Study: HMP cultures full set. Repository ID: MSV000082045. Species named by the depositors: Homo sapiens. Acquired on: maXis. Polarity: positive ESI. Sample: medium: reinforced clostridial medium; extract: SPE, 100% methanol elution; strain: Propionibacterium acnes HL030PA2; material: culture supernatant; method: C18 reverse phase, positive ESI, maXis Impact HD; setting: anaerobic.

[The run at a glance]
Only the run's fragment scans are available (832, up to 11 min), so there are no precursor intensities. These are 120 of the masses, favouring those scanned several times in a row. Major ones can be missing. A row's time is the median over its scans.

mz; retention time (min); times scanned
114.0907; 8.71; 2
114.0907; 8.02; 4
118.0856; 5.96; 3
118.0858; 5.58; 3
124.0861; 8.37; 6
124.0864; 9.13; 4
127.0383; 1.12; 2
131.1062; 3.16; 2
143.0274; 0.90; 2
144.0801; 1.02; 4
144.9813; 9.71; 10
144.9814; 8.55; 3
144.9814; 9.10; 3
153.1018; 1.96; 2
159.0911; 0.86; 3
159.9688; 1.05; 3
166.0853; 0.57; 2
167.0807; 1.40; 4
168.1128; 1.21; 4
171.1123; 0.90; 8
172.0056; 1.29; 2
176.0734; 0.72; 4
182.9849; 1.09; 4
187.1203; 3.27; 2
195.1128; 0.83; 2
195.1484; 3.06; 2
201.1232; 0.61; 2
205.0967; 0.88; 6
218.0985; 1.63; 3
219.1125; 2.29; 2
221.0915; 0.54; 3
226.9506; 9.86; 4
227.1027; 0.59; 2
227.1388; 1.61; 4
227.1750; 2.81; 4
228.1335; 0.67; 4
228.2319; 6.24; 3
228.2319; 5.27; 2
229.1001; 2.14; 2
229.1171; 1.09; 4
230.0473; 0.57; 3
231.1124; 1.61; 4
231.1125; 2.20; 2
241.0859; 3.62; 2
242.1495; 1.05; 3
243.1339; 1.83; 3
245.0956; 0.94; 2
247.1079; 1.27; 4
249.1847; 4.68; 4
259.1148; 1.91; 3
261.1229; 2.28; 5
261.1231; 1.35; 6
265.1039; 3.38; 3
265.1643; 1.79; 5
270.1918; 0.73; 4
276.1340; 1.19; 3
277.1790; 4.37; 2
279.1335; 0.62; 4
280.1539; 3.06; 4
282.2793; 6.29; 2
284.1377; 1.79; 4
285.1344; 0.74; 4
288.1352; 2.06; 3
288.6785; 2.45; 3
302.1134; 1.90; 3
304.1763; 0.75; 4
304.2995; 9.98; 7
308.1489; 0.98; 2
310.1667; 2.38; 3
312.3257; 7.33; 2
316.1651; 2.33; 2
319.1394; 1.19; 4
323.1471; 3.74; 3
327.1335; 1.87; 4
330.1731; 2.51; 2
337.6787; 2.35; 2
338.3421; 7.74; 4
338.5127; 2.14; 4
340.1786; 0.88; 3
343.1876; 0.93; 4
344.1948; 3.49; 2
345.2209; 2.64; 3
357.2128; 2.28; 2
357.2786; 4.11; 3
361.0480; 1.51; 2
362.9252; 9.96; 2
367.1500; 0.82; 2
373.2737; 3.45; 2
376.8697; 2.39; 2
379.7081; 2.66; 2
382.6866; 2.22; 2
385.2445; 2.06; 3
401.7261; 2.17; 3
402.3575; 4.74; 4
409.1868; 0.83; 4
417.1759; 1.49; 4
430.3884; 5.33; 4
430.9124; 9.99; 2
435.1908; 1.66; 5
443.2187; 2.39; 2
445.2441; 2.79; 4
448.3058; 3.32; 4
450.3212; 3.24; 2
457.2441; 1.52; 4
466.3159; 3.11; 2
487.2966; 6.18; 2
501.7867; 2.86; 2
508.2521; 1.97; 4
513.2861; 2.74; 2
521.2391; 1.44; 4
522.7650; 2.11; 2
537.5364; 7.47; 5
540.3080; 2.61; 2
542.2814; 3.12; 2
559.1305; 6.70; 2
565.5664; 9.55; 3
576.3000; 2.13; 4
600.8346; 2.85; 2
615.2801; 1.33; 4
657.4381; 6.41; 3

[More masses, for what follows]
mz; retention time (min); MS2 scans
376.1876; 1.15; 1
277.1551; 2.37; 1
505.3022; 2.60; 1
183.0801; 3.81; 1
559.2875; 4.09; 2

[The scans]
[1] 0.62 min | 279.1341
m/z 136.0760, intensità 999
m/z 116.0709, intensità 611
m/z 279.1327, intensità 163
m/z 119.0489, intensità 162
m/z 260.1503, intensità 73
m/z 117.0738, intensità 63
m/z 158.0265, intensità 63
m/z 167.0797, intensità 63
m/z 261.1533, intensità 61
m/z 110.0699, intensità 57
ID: Likely tyrosyl-proline, NC(Cc1ccc(O)cc1)C(=O)N1CCCC1C(=O)O or a close isomer (C14H18N2O4, [M+H]+). Class: Carboxylic acids and derivatives.
Annotated peaks: 279.1327 = precursor; 136.0760 = C8H10NO+ (C6H9NO3 lost); 119.0489 = C8H7O+ (C6H12N2O3 lost); 116.0709 = C5H10NO2+ (C9H9NO2 lost)

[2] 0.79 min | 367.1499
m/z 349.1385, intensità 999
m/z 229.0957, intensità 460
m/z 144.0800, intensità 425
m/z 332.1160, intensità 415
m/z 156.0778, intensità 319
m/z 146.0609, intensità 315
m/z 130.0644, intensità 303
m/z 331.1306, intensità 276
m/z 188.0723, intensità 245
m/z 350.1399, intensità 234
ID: Likely 1-beta-D-Glucopyranosyl-L-tryptophan, NC(Cc1cn(C2OC(CO)C(O)C(O)C2O)c2ccccc12)C(=O)O or a close isomer (C17H22N2O7, [M+H]+).
Ranked candidates for C17H22N2O7 [M+H]+: 1-beta-D-Glucopyranosyl-L-tryptophan, NC(Cc1cn(C2OC(CO)C(O)C(O)C2O)c2ccccc12)C(=O)O 0.18; Tryptophan 2-C-mannoside, NC(Cc1c(C2OC(CO)C(O)C(O)C2O)[nH]c2ccccc12)C(=O)O 0.11; something else 0.71
Annotated peaks: 349.1385 = C17H21N2O6+ (H2O lost); 229.0957 = C13H13N2O2+ (C4H10O5 lost); 146.0609 = C9H8NO+; 144.0800 = C10H10N+; 130.0644 = C9H8N+

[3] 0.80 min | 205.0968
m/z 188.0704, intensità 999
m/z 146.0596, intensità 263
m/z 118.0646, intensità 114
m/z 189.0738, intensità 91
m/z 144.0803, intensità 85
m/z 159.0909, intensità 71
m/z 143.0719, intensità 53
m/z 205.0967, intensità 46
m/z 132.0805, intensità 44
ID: [M+H]+, C11H12N2O2, NC(Cc1c[nH]c2ccccc12)C(=O)O, Tryptophan [level 2] Ambiguous: O=C(O)CNCc1c[nH]c2ccccc12 fits too. (Organoheterocyclic compounds / Indoles and derivatives).
Annotated peaks: 205.0967 = precursor; 188.0704 = C11H10NO2+ (NH3 lost); 159.0909 = C10H11N2+ (CH2O2 lost); 146.0596 = C9H8NO+ (C2H5NO lost); 144.0803 = C10H10N+ (CH3NO2 lost); 132.0805 = C9H10N+ (C2H3NO2 lost); 118.0646 = C8H8N+ (C3H5NO2 lost)

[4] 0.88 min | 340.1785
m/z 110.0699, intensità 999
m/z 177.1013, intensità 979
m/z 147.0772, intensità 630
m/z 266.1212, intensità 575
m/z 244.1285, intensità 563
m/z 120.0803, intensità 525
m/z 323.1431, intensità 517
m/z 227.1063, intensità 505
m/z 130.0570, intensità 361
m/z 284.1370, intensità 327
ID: Tentatively Alogliptin, Cn1c(=O)cc(N2CCCC(N)C2)n(Cc2ccccc2C#N)c1=O (C18H21N5O2, [M+H]+). A better scan would help confirm this.
Ranked candidates for C18H21N5O2 [M+H]+: Alogliptin, Cn1c(=O)cc(N2CCCC(N)C2)n(Cc2ccccc2C#N)c1=O 0.52; something else 0.48
Annotated peaks: 284.1370 = C16H18N3O2+ (C2H4N2 lost); 227.1063 = C15H15O2+ (C3H7N5 lost); 177.1013 = C10H13N2O+ (C8H9N3O lost); 120.0803 = C8H10N+; 110.0699 = C5H8N3+

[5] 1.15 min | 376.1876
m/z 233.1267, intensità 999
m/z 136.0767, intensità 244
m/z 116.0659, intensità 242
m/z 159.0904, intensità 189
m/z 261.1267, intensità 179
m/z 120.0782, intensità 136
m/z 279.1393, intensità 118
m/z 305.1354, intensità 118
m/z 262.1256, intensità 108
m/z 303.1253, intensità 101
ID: Tentatively Pro-Tyr-Pro, O=C(NC(Cc1ccc(O)cc1)C(=O)N1CCCC1C(=O)O)C1CCCN1 or a related isomer (C19H25N3O5, [M+H]+). A better scan would help confirm this.
Annotated peaks: 261.1267 = C17H15N3+•; 233.1267 = C13H17N2O2+ (C6H9NO3 lost); 159.0904 = C10H11N2+

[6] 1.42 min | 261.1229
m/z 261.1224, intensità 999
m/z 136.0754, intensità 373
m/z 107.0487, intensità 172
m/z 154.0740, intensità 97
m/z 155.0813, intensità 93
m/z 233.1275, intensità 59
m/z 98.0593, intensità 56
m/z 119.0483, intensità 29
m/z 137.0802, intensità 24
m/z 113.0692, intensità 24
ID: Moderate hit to cyclo(tyrosyl-prolyl), O=C1C(Cc2ccc(O)cc2)N=C(O)C2CCCN12; C14H16N2O3 as [M+H]+. The formula is firmer than the structure. Belongs to Organic acids and derivatives > Carboxylic acids and derivatives.
Annotated peaks: 261.1224 = precursor; 233.1275 = C13H17N2O2+ (CO lost); 155.0813 = C7H11N2O2+ (C7H6O lost); 154.0740 = C7H10N2O2+•; 136.0754 = C8H10NO+ (C6H7NO2 lost); 119.0483 = C8H7O+ (C6H10N2O2 lost); 107.0487 = C7H7O+ (C7H10N2O2 lost); 98.0593 = C5H8NO+ (C9H9NO2 lost)

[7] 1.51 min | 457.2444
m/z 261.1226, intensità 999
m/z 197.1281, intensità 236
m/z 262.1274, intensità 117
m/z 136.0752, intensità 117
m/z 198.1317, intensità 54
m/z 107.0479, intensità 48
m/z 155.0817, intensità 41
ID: Tentatively Mabetailiamide, CC(C)C1NC(=O)C2CCCN2C(=O)C(Cc2ccc(O)cc2)NC(=O)C2CCCN2C1=O or a related isomer (C24H32N4O5, [M+H]+). Class: Carboxylic acids and derivatives.
Annotated peaks: 261.1226 = C14H17N2O3+ (C10H16N2O2 lost); 197.1281 = C10H17N2O2+; 155.0817 = C7H11N2O2+; 136.0752 = C8H10NO+; 107.0479 = C7H7O+

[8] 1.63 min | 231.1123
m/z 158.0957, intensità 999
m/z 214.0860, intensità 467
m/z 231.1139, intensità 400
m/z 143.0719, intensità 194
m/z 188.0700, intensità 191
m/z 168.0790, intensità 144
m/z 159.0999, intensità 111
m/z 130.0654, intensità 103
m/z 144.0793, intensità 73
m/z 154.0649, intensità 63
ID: Neutral formula C13H14N2O2 ([M+H]+); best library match Tetrahydroharman-3-carboxylic acid, SMILES CC1NC(C(=O)O)Cc2c1[nH]c1ccccc21. Compound class: Alkaloids and derivatives / Harmala alkaloids.
Annotated peaks: 231.1139 = precursor; 214.0860 = C13H12NO2+ (NH3 lost); 188.0700 = C11H10NO2+ (C2H5N lost); 168.0790 = C12H10N+ (CH5NO2 lost); 158.0957 = C11H12N+ (C2H3NO2 lost); 154.0649 = C11H8N+ (C2H7NO2 lost); 144.0793 = C10H10N+ (C3H5NO2 lost); 143.0719 = C10H9N+•; 130.0654 = C9H8N+ indolylmethyl (quinolinium)

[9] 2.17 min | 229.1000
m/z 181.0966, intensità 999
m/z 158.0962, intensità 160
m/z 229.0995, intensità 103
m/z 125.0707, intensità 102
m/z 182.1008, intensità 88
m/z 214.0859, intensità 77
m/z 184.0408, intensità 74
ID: Tentatively cyclo(methionylpropyl), CSCCC1NC(=O)C2CCCN2C1=O or a related isomer (C10H16N2O2S, [M+H]+). Class: Carboxylic acids and derivatives.
Annotated peaks: 229.0995 = precursor; 184.0408 = C8H10NO2S+ (C2H7N lost); 181.0966 = C9H13N2O2+ (CH4S lost); 125.0707 = C6H9N2O+ (C4H8OS lost)

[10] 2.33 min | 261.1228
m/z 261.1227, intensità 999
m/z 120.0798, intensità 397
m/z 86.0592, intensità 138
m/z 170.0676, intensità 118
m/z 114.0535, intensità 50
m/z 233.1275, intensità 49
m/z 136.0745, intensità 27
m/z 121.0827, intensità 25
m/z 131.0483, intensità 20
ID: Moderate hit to cyclo(Phe-4-Hyp), c1ccc(CC2NC(=O)C3CC(O)CN3C2=O)cc1; C14H16N2O3 as [M+H]+. The formula is firmer than the structure. Compound class: Organic acids and derivatives > Carboxylic acids and derivatives.
Annotated peaks: 261.1227 = precursor; 233.1275 = C13H17N2O2+ (CO lost); 170.0676 = C7H10N2O3+•; 131.0483 = C9H7O+ (C5H10N2O2 lost); 120.0798 = C8H10N+ (C6H7NO3 lost); 114.0535 = C5H8NO2+ (C9H9NO lost)

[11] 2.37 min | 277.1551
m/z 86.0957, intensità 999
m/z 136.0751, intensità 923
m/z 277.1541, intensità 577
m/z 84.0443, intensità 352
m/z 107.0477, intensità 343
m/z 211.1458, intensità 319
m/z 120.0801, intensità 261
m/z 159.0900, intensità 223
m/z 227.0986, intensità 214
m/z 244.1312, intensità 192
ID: Tentatively Cyclo(Tyr-Leu), CC(C)CC1NC(=O)C(Cc2ccc(O)cc2)NC1=O or a related isomer (C15H20N2O3, [M+H]+).
Ranked candidates for C15H20N2O3 [M+H]+: Cyclo(Tyr-Leu), CC(C)CC1NC(=O)C(Cc2ccc(O)cc2)NC1=O 0.41; CCC(C)C1NC(=O)C(Cc2ccc(O)cc2)NC1=O 0.11; something else 0.48
Annotated peaks: 277.1541 = precursor; 159.0900 = C10H11N2+ (C5H10O3 lost); 136.0751 = C8H10NO+ (C7H11NO2 lost); 120.0801 = C8H10N+ (C7H11NO3 lost); 107.0477 = C7H7O+ (C8H14N2O2 lost); 86.0957 = C5H12N+ (C10H9NO3 lost); 84.0443 = C4H6NO+ (C11H15NO2 lost)

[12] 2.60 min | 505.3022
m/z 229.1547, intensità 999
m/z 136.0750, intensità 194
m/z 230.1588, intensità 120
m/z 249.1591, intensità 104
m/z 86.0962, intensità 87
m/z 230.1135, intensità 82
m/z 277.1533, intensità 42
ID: Tentatively CCC(C)C(NC(=O)C1CCCN1C(=O)C(NC(=O)C(N)Cc1ccc(O)cc1)C(C)CC)C(=O)O or a related isomer (C26H40N4O6, [M+H]+). Class: Polypeptides.
Ranked candidates for C26H40N4O6 [M+H]+: CCC(C)C(NC(=O)C1CCCN1C(=O)C(NC(=O)C(N)Cc1ccc(O)cc1)C(C)CC)C(=O)O 0.38; CCC(C)C(NC(=O)C1CCCN1C(=O)C(CC(C)C)NC(=O)C(N)Cc1ccc(O)cc1)C(=O)O (in silico) 0.03; CCC(C)C(NC(=O)C(N)Cc1ccc(O)cc1)C(=O)N1CCCC1C(=O)NC(CC(C)C)C(=O)O (in silico) 0.03; something else 0.56
Annotated peaks: 277.1533 = C15H21N2O3+; 249.1591 = C14H21N2O2+; 230.1135 = C9H16N3O4+; 229.1547 = C11H21N2O3+; 136.0750 = C8H10NO+; 86.0962 = C5H12N+

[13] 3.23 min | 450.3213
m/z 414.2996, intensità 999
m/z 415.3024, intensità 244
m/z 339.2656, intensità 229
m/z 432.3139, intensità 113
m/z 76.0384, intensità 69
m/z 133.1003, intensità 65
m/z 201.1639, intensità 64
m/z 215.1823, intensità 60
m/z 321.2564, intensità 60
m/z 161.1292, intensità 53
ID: [M+H]+ of C26H43NO5. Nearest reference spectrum Glycoursodeoxycholic acid, CC(CCC(=O)NCC(=O)O)C1CCC2C3C(O)CC4CC(O)CCC4(C)C3CCC12C; the fit is partial, so an isomer is as likely. The isomer glycodeoxycholic acid (CC(CCC(=O)NCC(=O)O)C1CCC2C3CCC4CC(O)CCC4(C)C3CC(O)C12C) fits about as well. (Steroids and steroid derivatives).
Annotated peaks: 414.2996 = C26H40NO3+ (2 H2O lost); 339.2656 = C24H35O+; 321.2564 = C24H33+; 201.1639 = C15H21+

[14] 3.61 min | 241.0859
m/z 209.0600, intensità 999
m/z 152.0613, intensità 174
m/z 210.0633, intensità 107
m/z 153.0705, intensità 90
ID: [M+H]+ of C15H12O3, probably Methyl 2-benzoylbenzoate, COC(=O)c1ccccc1C(=O)c1ccccc1. Class: Benzene and substituted derivatives.
Ranked candidates for C15H12O3 [M+H]+: Methyl 2-benzoylbenzoate, COC(=O)c1ccccc1C(=O)c1ccccc1 0.78; something else 0.22
Annotated peaks: 209.0600 = C14H9O2+ (CH4O lost); 153.0705 = C12H9+ (C3H4O3 lost); 152.0613 = C12H8+•

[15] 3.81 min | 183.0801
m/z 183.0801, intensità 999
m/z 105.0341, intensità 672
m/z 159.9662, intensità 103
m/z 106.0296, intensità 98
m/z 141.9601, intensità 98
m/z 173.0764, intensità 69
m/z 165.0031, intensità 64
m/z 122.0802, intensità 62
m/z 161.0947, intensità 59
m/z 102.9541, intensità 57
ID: Tentatively Benzophenone, O=C(c1ccccc1)c1ccccc1 or a related isomer (C13H10O, [M+H]+). Class: Benzene and substituted derivatives.
Ranked candidates for C13H10O [M+H]+: Benzophenone, O=C(c1ccccc1)c1ccccc1 0.43; Atractylodin, CC=CC#CC#CC=Cc1ccco1 0.08; something else 0.49
Annotated peaks: 183.0801 = precursor; 105.0341 = C7H5O+ (C6H6 lost)

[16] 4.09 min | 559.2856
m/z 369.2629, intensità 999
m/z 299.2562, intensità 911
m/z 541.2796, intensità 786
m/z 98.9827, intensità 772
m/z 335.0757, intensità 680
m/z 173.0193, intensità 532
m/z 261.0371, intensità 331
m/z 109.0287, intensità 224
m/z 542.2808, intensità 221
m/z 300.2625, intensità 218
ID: Likely the lipid LPI 15:0 (C24H47O12P, [M+H]+).
Annotated peaks: 541.2796 = C24H46O11P+ (H2O lost); 369.2629 = C21H37O5+; 299.2562 = C18H35O3+; 173.0193 = C3H10O6P+; 109.0287 = C6H5O2+; 98.9827 = H4O4P+

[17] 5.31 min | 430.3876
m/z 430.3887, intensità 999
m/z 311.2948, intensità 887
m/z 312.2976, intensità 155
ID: Tentatively bis(2-hydroxyethyl)-methyl-(2-octadecanoyloxyethyl)azanium, CCCCCCCCCCCCCCCCCC(=O)OCC[N+](C)(CCO)CCO or a related isomer (C25H52NO4, [M]+).
Annotated peaks: 430.3887 = precursor; 311.2948 = C20H39O2+ (C5H13NO2 lost)

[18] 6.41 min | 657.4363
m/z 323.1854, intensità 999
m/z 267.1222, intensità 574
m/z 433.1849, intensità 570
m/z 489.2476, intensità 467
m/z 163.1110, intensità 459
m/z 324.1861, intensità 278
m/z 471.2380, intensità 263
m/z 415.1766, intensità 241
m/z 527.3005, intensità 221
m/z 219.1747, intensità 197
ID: Tentatively CC(C)(C)c1cc(CCC(=O)OCC(CO)(CO)COC(=O)CCc2cc(C(C)(C)C)c(O)c(C(C)(C)C)c2)cc(C(C)(C)C)c1O (C39H60O8, [M+H]+). Class: Benzene and substituted derivatives.
Ranked candidates for C39H60O8 [M+H]+: CC(C)(C)c1cc(CCC(=O)OCC(CO)(CO)COC(=O)CCc2cc(C(C)(C)C)c(O)c(C(C)(C)C)c2)cc(C(C)(C)C)c1O 0.62; CC(C)(C)c1cc(CCC(=O)OCC(C)(COC(=O)CCc2cc(C(C)(C)C)c(O)c(C(C)(C)C)c2)C(O)O)cc(C(C)(C)C)c1O 0.07; something else 0.31
Annotated peaks: 527.3005 = C31H43O7+ (C8H18O lost); 489.2476 = C27H37O8+ (C12H24 lost); 471.2380 = C27H35O7+ (C12H26O lost); 433.1849 = C23H29O8+; 415.1766 = C23H27O7+; 323.1854 = C18H27O5+; 267.1222 = C14H19O5+; 219.1747 = C15H23O+; 163.1110 = C11H15O+

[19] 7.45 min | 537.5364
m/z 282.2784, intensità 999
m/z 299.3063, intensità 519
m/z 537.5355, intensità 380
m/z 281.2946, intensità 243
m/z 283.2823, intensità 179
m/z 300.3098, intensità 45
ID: Tentatively N-[2-(hexadecanoylamino)ethyl]hexadecanamide, CCCCCCCCCCCCCCCC(=O)NCCNC(=O)CCCCCCCCCCCCCCC or a related isomer (C34H68N2O2, [M+H]+). Class: Fatty Acyls.
Annotated peaks: 537.5355 = precursor; 299.3063 = C18H39N2O+; 282.2784 = C18H36NO+; 281.2946 = C18H37N2+

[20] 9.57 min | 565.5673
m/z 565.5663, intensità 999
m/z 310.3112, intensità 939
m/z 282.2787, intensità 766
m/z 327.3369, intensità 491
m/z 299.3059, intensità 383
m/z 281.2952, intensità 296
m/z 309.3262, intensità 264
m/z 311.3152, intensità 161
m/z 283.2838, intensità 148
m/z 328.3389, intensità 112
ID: Likely N-[2-(hexadecanoylamino)ethyl]octadecanamide, CCCCCCCCCCCCCCCCCC(=O)NCCNC(=O)CCCCCCCCCCCCCCC or a close isomer (C36H72N2O2, [M+H]+). Class: Fatty Acyls.
Annotated peaks: 565.5663 = precursor; 327.3369 = C20H43N2O+; 310.3112 = C20H40NO+; 309.3262 = C20H41N2+; 299.3059 = C18H39N2O+; 282.2787 = C18H36NO+; 281.2952 = C18H37N2+

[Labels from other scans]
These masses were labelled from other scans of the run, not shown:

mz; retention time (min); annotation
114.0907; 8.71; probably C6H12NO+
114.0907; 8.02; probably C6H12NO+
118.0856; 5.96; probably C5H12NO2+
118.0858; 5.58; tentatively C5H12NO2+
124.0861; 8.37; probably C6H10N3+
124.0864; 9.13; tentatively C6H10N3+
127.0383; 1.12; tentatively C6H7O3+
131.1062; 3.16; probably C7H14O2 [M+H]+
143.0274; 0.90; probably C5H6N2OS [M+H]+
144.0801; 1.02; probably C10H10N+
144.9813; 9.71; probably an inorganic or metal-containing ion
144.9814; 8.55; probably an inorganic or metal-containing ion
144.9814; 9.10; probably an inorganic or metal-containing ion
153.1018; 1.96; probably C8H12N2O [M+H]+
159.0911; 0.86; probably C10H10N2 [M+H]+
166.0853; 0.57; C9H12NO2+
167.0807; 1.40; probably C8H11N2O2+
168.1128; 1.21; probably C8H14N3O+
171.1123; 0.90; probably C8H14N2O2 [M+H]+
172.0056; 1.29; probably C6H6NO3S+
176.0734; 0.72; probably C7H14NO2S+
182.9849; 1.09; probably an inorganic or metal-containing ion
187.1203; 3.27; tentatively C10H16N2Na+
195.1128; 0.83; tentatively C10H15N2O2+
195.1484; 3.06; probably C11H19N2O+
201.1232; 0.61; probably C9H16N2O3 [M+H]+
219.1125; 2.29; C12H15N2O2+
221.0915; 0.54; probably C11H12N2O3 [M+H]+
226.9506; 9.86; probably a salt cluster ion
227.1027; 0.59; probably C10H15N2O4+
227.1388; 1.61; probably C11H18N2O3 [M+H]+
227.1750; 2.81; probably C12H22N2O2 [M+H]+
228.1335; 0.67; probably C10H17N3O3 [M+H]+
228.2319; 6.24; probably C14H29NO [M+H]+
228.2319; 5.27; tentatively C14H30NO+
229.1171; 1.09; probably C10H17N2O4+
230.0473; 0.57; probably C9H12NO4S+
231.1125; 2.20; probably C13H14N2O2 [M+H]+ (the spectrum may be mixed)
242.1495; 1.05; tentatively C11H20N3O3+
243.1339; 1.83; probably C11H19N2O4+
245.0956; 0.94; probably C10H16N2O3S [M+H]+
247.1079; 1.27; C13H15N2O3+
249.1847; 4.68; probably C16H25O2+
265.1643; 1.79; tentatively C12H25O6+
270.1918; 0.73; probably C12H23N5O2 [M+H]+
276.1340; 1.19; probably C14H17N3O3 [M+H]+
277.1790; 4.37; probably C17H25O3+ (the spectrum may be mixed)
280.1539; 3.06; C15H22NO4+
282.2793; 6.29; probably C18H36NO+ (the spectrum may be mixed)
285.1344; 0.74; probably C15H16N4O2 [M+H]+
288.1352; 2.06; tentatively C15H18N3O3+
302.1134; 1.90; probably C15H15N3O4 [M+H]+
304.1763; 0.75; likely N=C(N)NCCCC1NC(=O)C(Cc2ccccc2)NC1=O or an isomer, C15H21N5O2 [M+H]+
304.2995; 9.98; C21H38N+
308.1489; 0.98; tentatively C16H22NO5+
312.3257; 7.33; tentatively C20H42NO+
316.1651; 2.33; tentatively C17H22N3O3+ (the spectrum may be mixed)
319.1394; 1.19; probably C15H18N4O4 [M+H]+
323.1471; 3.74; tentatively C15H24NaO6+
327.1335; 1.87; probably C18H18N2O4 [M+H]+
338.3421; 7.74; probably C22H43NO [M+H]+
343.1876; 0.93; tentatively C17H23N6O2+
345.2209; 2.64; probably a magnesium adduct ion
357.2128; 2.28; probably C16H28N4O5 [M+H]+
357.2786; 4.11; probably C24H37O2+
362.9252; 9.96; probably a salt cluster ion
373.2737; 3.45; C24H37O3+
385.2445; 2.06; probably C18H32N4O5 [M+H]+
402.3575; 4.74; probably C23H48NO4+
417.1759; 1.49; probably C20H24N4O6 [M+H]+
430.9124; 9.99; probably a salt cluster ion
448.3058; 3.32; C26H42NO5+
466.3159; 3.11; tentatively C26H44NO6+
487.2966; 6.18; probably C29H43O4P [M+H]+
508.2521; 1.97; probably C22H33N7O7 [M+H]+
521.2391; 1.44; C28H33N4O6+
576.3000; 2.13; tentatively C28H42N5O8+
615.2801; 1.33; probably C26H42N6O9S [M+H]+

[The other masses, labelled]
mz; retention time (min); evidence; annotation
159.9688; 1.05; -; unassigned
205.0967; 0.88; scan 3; putatively Tryptophan or an isomer, C11H12N2O2 [M+H]+
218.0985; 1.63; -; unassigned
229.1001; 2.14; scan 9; tentatively cyclo(methionylpropyl) or an isomer, C10H16N2O2S [M+H]+
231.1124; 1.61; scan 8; putatively Tetrahydroharman-3-carboxylic acid, C13H14N2O2 [M+H]+
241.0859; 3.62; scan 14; likely Methyl 2-benzoylbenzoate, C15H12O3 [M+H]+, usually a lab contaminant
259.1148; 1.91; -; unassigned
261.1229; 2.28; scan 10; tentatively cyclo(Phe-4-Hyp) or an isomer, C14H16N2O3 [M+H]+
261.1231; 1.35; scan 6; tentatively cyclo(tyrosyl-prolyl) or an isomer, C14H16N2O3 [M+H]+
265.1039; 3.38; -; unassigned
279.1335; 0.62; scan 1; likely tyrosyl-proline or an isomer, C14H18N2O4 [M+H]+
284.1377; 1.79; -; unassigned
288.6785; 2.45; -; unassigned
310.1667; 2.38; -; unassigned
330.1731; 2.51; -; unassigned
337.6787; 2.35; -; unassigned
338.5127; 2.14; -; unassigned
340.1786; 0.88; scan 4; tentatively Alogliptin, C18H21N5O2 [M+H]+
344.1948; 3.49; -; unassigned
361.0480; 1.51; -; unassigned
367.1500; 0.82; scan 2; likely 1-beta-D-Glucopyranosyl-L-tryptophan or an isomer, C17H22N2O7 [M+H]+
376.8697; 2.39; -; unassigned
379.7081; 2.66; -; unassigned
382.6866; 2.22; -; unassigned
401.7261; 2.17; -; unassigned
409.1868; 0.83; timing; probably [2M+H]+ of the molecule that gives 205.0967 (putatively Tryptophan or an isomer)
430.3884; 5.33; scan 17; tentatively bis(2-hydroxyethyl)-methyl-(2-octadecanoyloxyethyl)azanium or an isomer, C25H52NO4 [M]+, usually a lab contaminant
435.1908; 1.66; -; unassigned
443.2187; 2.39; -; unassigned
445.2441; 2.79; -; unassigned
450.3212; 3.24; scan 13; tentatively Glycoursodeoxycholic acid or an isomer, C26H43NO5 [M+H]+
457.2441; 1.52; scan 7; tentatively Mabetailiamide or an isomer, C24H32N4O5 [M+H]+
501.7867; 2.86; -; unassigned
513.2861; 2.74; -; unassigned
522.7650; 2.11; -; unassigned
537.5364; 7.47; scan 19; tentatively N-[2-(hexadecanoylamino)ethyl]hexadecanamide or an isomer, C34H68N2O2 [M+H]+, usually a lab contaminant
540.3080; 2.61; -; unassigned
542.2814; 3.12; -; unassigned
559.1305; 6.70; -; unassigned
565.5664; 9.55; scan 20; likely N-[2-(hexadecanoylamino)ethyl]octadecanamide or an isomer, C36H72N2O2 [M+H]+, usually a lab contaminant
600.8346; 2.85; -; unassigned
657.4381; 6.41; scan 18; tentatively CC(C)(C)c1cc(CCC(=O)OCC(CO)(CO)COC(=O)CCc2cc(C(C)(C)C)c(O)c(C(C)(C)C)c2)cc(C(C)(C)C)c1O, C39H60O8 [M+H]+, usually a lab contaminant
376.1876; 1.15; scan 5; tentatively Pro-Tyr-Pro or an isomer, C19H25N3O5 [M+H]+
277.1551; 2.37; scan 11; tentatively Cyclo(Tyr-Leu) or an isomer, C15H20N2O3 [M+H]+
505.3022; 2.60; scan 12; tentatively CCC(C)C(NC(=O)C1CCCN1C(=O)C(NC(=O)C(N)Cc1ccc(O)cc1)C(C)CC)C(=O)O or an isomer, C26H40N4O6 [M+H]+
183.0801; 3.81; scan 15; tentatively Benzophenone or an isomer, C13H10O [M+H]+, usually a lab contaminant
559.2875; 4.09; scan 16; likely LPI 15:0, C24H47O12P [M+H]+

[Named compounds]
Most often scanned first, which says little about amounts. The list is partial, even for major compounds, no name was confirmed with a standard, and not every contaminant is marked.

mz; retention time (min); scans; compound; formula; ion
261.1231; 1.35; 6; tentatively cyclo(tyrosyl-prolyl) or an isomer; C14H16N2O3; [M+H]+
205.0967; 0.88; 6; putatively Tryptophan or an isomer; C11H12N2O2; [M+H]+
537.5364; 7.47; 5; tentatively N-[2-(hexadecanoylamino)ethyl]hexadecanamide or an isomer, usually a lab contaminant; C34H68N2O2; [M+H]+
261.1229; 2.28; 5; tentatively cyclo(Phe-4-Hyp) or an isomer; C14H16N2O3; [M+H]+
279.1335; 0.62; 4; likely tyrosyl-proline or an isomer; C14H18N2O4; [M+H]+
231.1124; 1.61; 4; putatively Tetrahydroharman-3-carboxylic acid; C13H14N2O2; [M+H]+
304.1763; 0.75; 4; likely N=C(N)NCCCC1NC(=O)C(Cc2ccccc2)NC1=O or an isomer; C15H21N5O2; [M+H]+
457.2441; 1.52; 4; tentatively Mabetailiamide or an isomer; C24H32N4O5; [M+H]+
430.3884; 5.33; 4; tentatively bis(2-hydroxyethyl)-methyl-(2-octadecanoyloxyethyl)azanium or an isomer, usually a lab contaminant; C25H52NO4; [M]+
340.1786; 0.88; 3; tentatively Alogliptin; C18H21N5O2; [M+H]+
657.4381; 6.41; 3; tentatively CC(C)(C)c1cc(CCC(=O)OCC(CO)(CO)COC(=O)CCc2cc(C(C)(C)C)c(O)c(C(C)(C)C)c2)cc(C(C)(C)C)c1O, usually a lab contaminant; C39H60O8; [M+H]+
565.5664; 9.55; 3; likely N-[2-(hexadecanoylamino)ethyl]octadecanamide or an isomer, usually a lab contaminant; C36H72N2O2; [M+H]+
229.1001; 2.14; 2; tentatively cyclo(methionylpropyl) or an isomer; C10H16N2O2S; [M+H]+
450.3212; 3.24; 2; tentatively Glycoursodeoxycholic acid or an isomer; C26H43NO5; [M+H]+
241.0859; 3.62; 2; likely Methyl 2-benzoylbenzoate, usually a lab contaminant; C15H12O3; [M+H]+
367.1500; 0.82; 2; likely 1-beta-D-Glucopyranosyl-L-tryptophan or an isomer; C17H22N2O7; [M+H]+
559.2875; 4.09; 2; likely LPI 15:0; C24H47O12P; [M+H]+
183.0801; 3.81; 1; tentatively Benzophenone or an isomer, usually a lab contaminant; C13H10O; [M+H]+
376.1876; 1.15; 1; tentatively Pro-Tyr-Pro or an isomer; C19H25N3O5; [M+H]+
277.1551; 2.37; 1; tentatively Cyclo(Tyr-Leu) or an isomer; C15H20N2O3; [M+H]+
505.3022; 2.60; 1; tentatively CCC(C)C(NC(=O)C1CCCN1C(=O)C(NC(=O)C(N)Cc1ccc(O)cc1)C(C)CC)C(=O)O or an isomer; C26H40N4O6; [M+H]+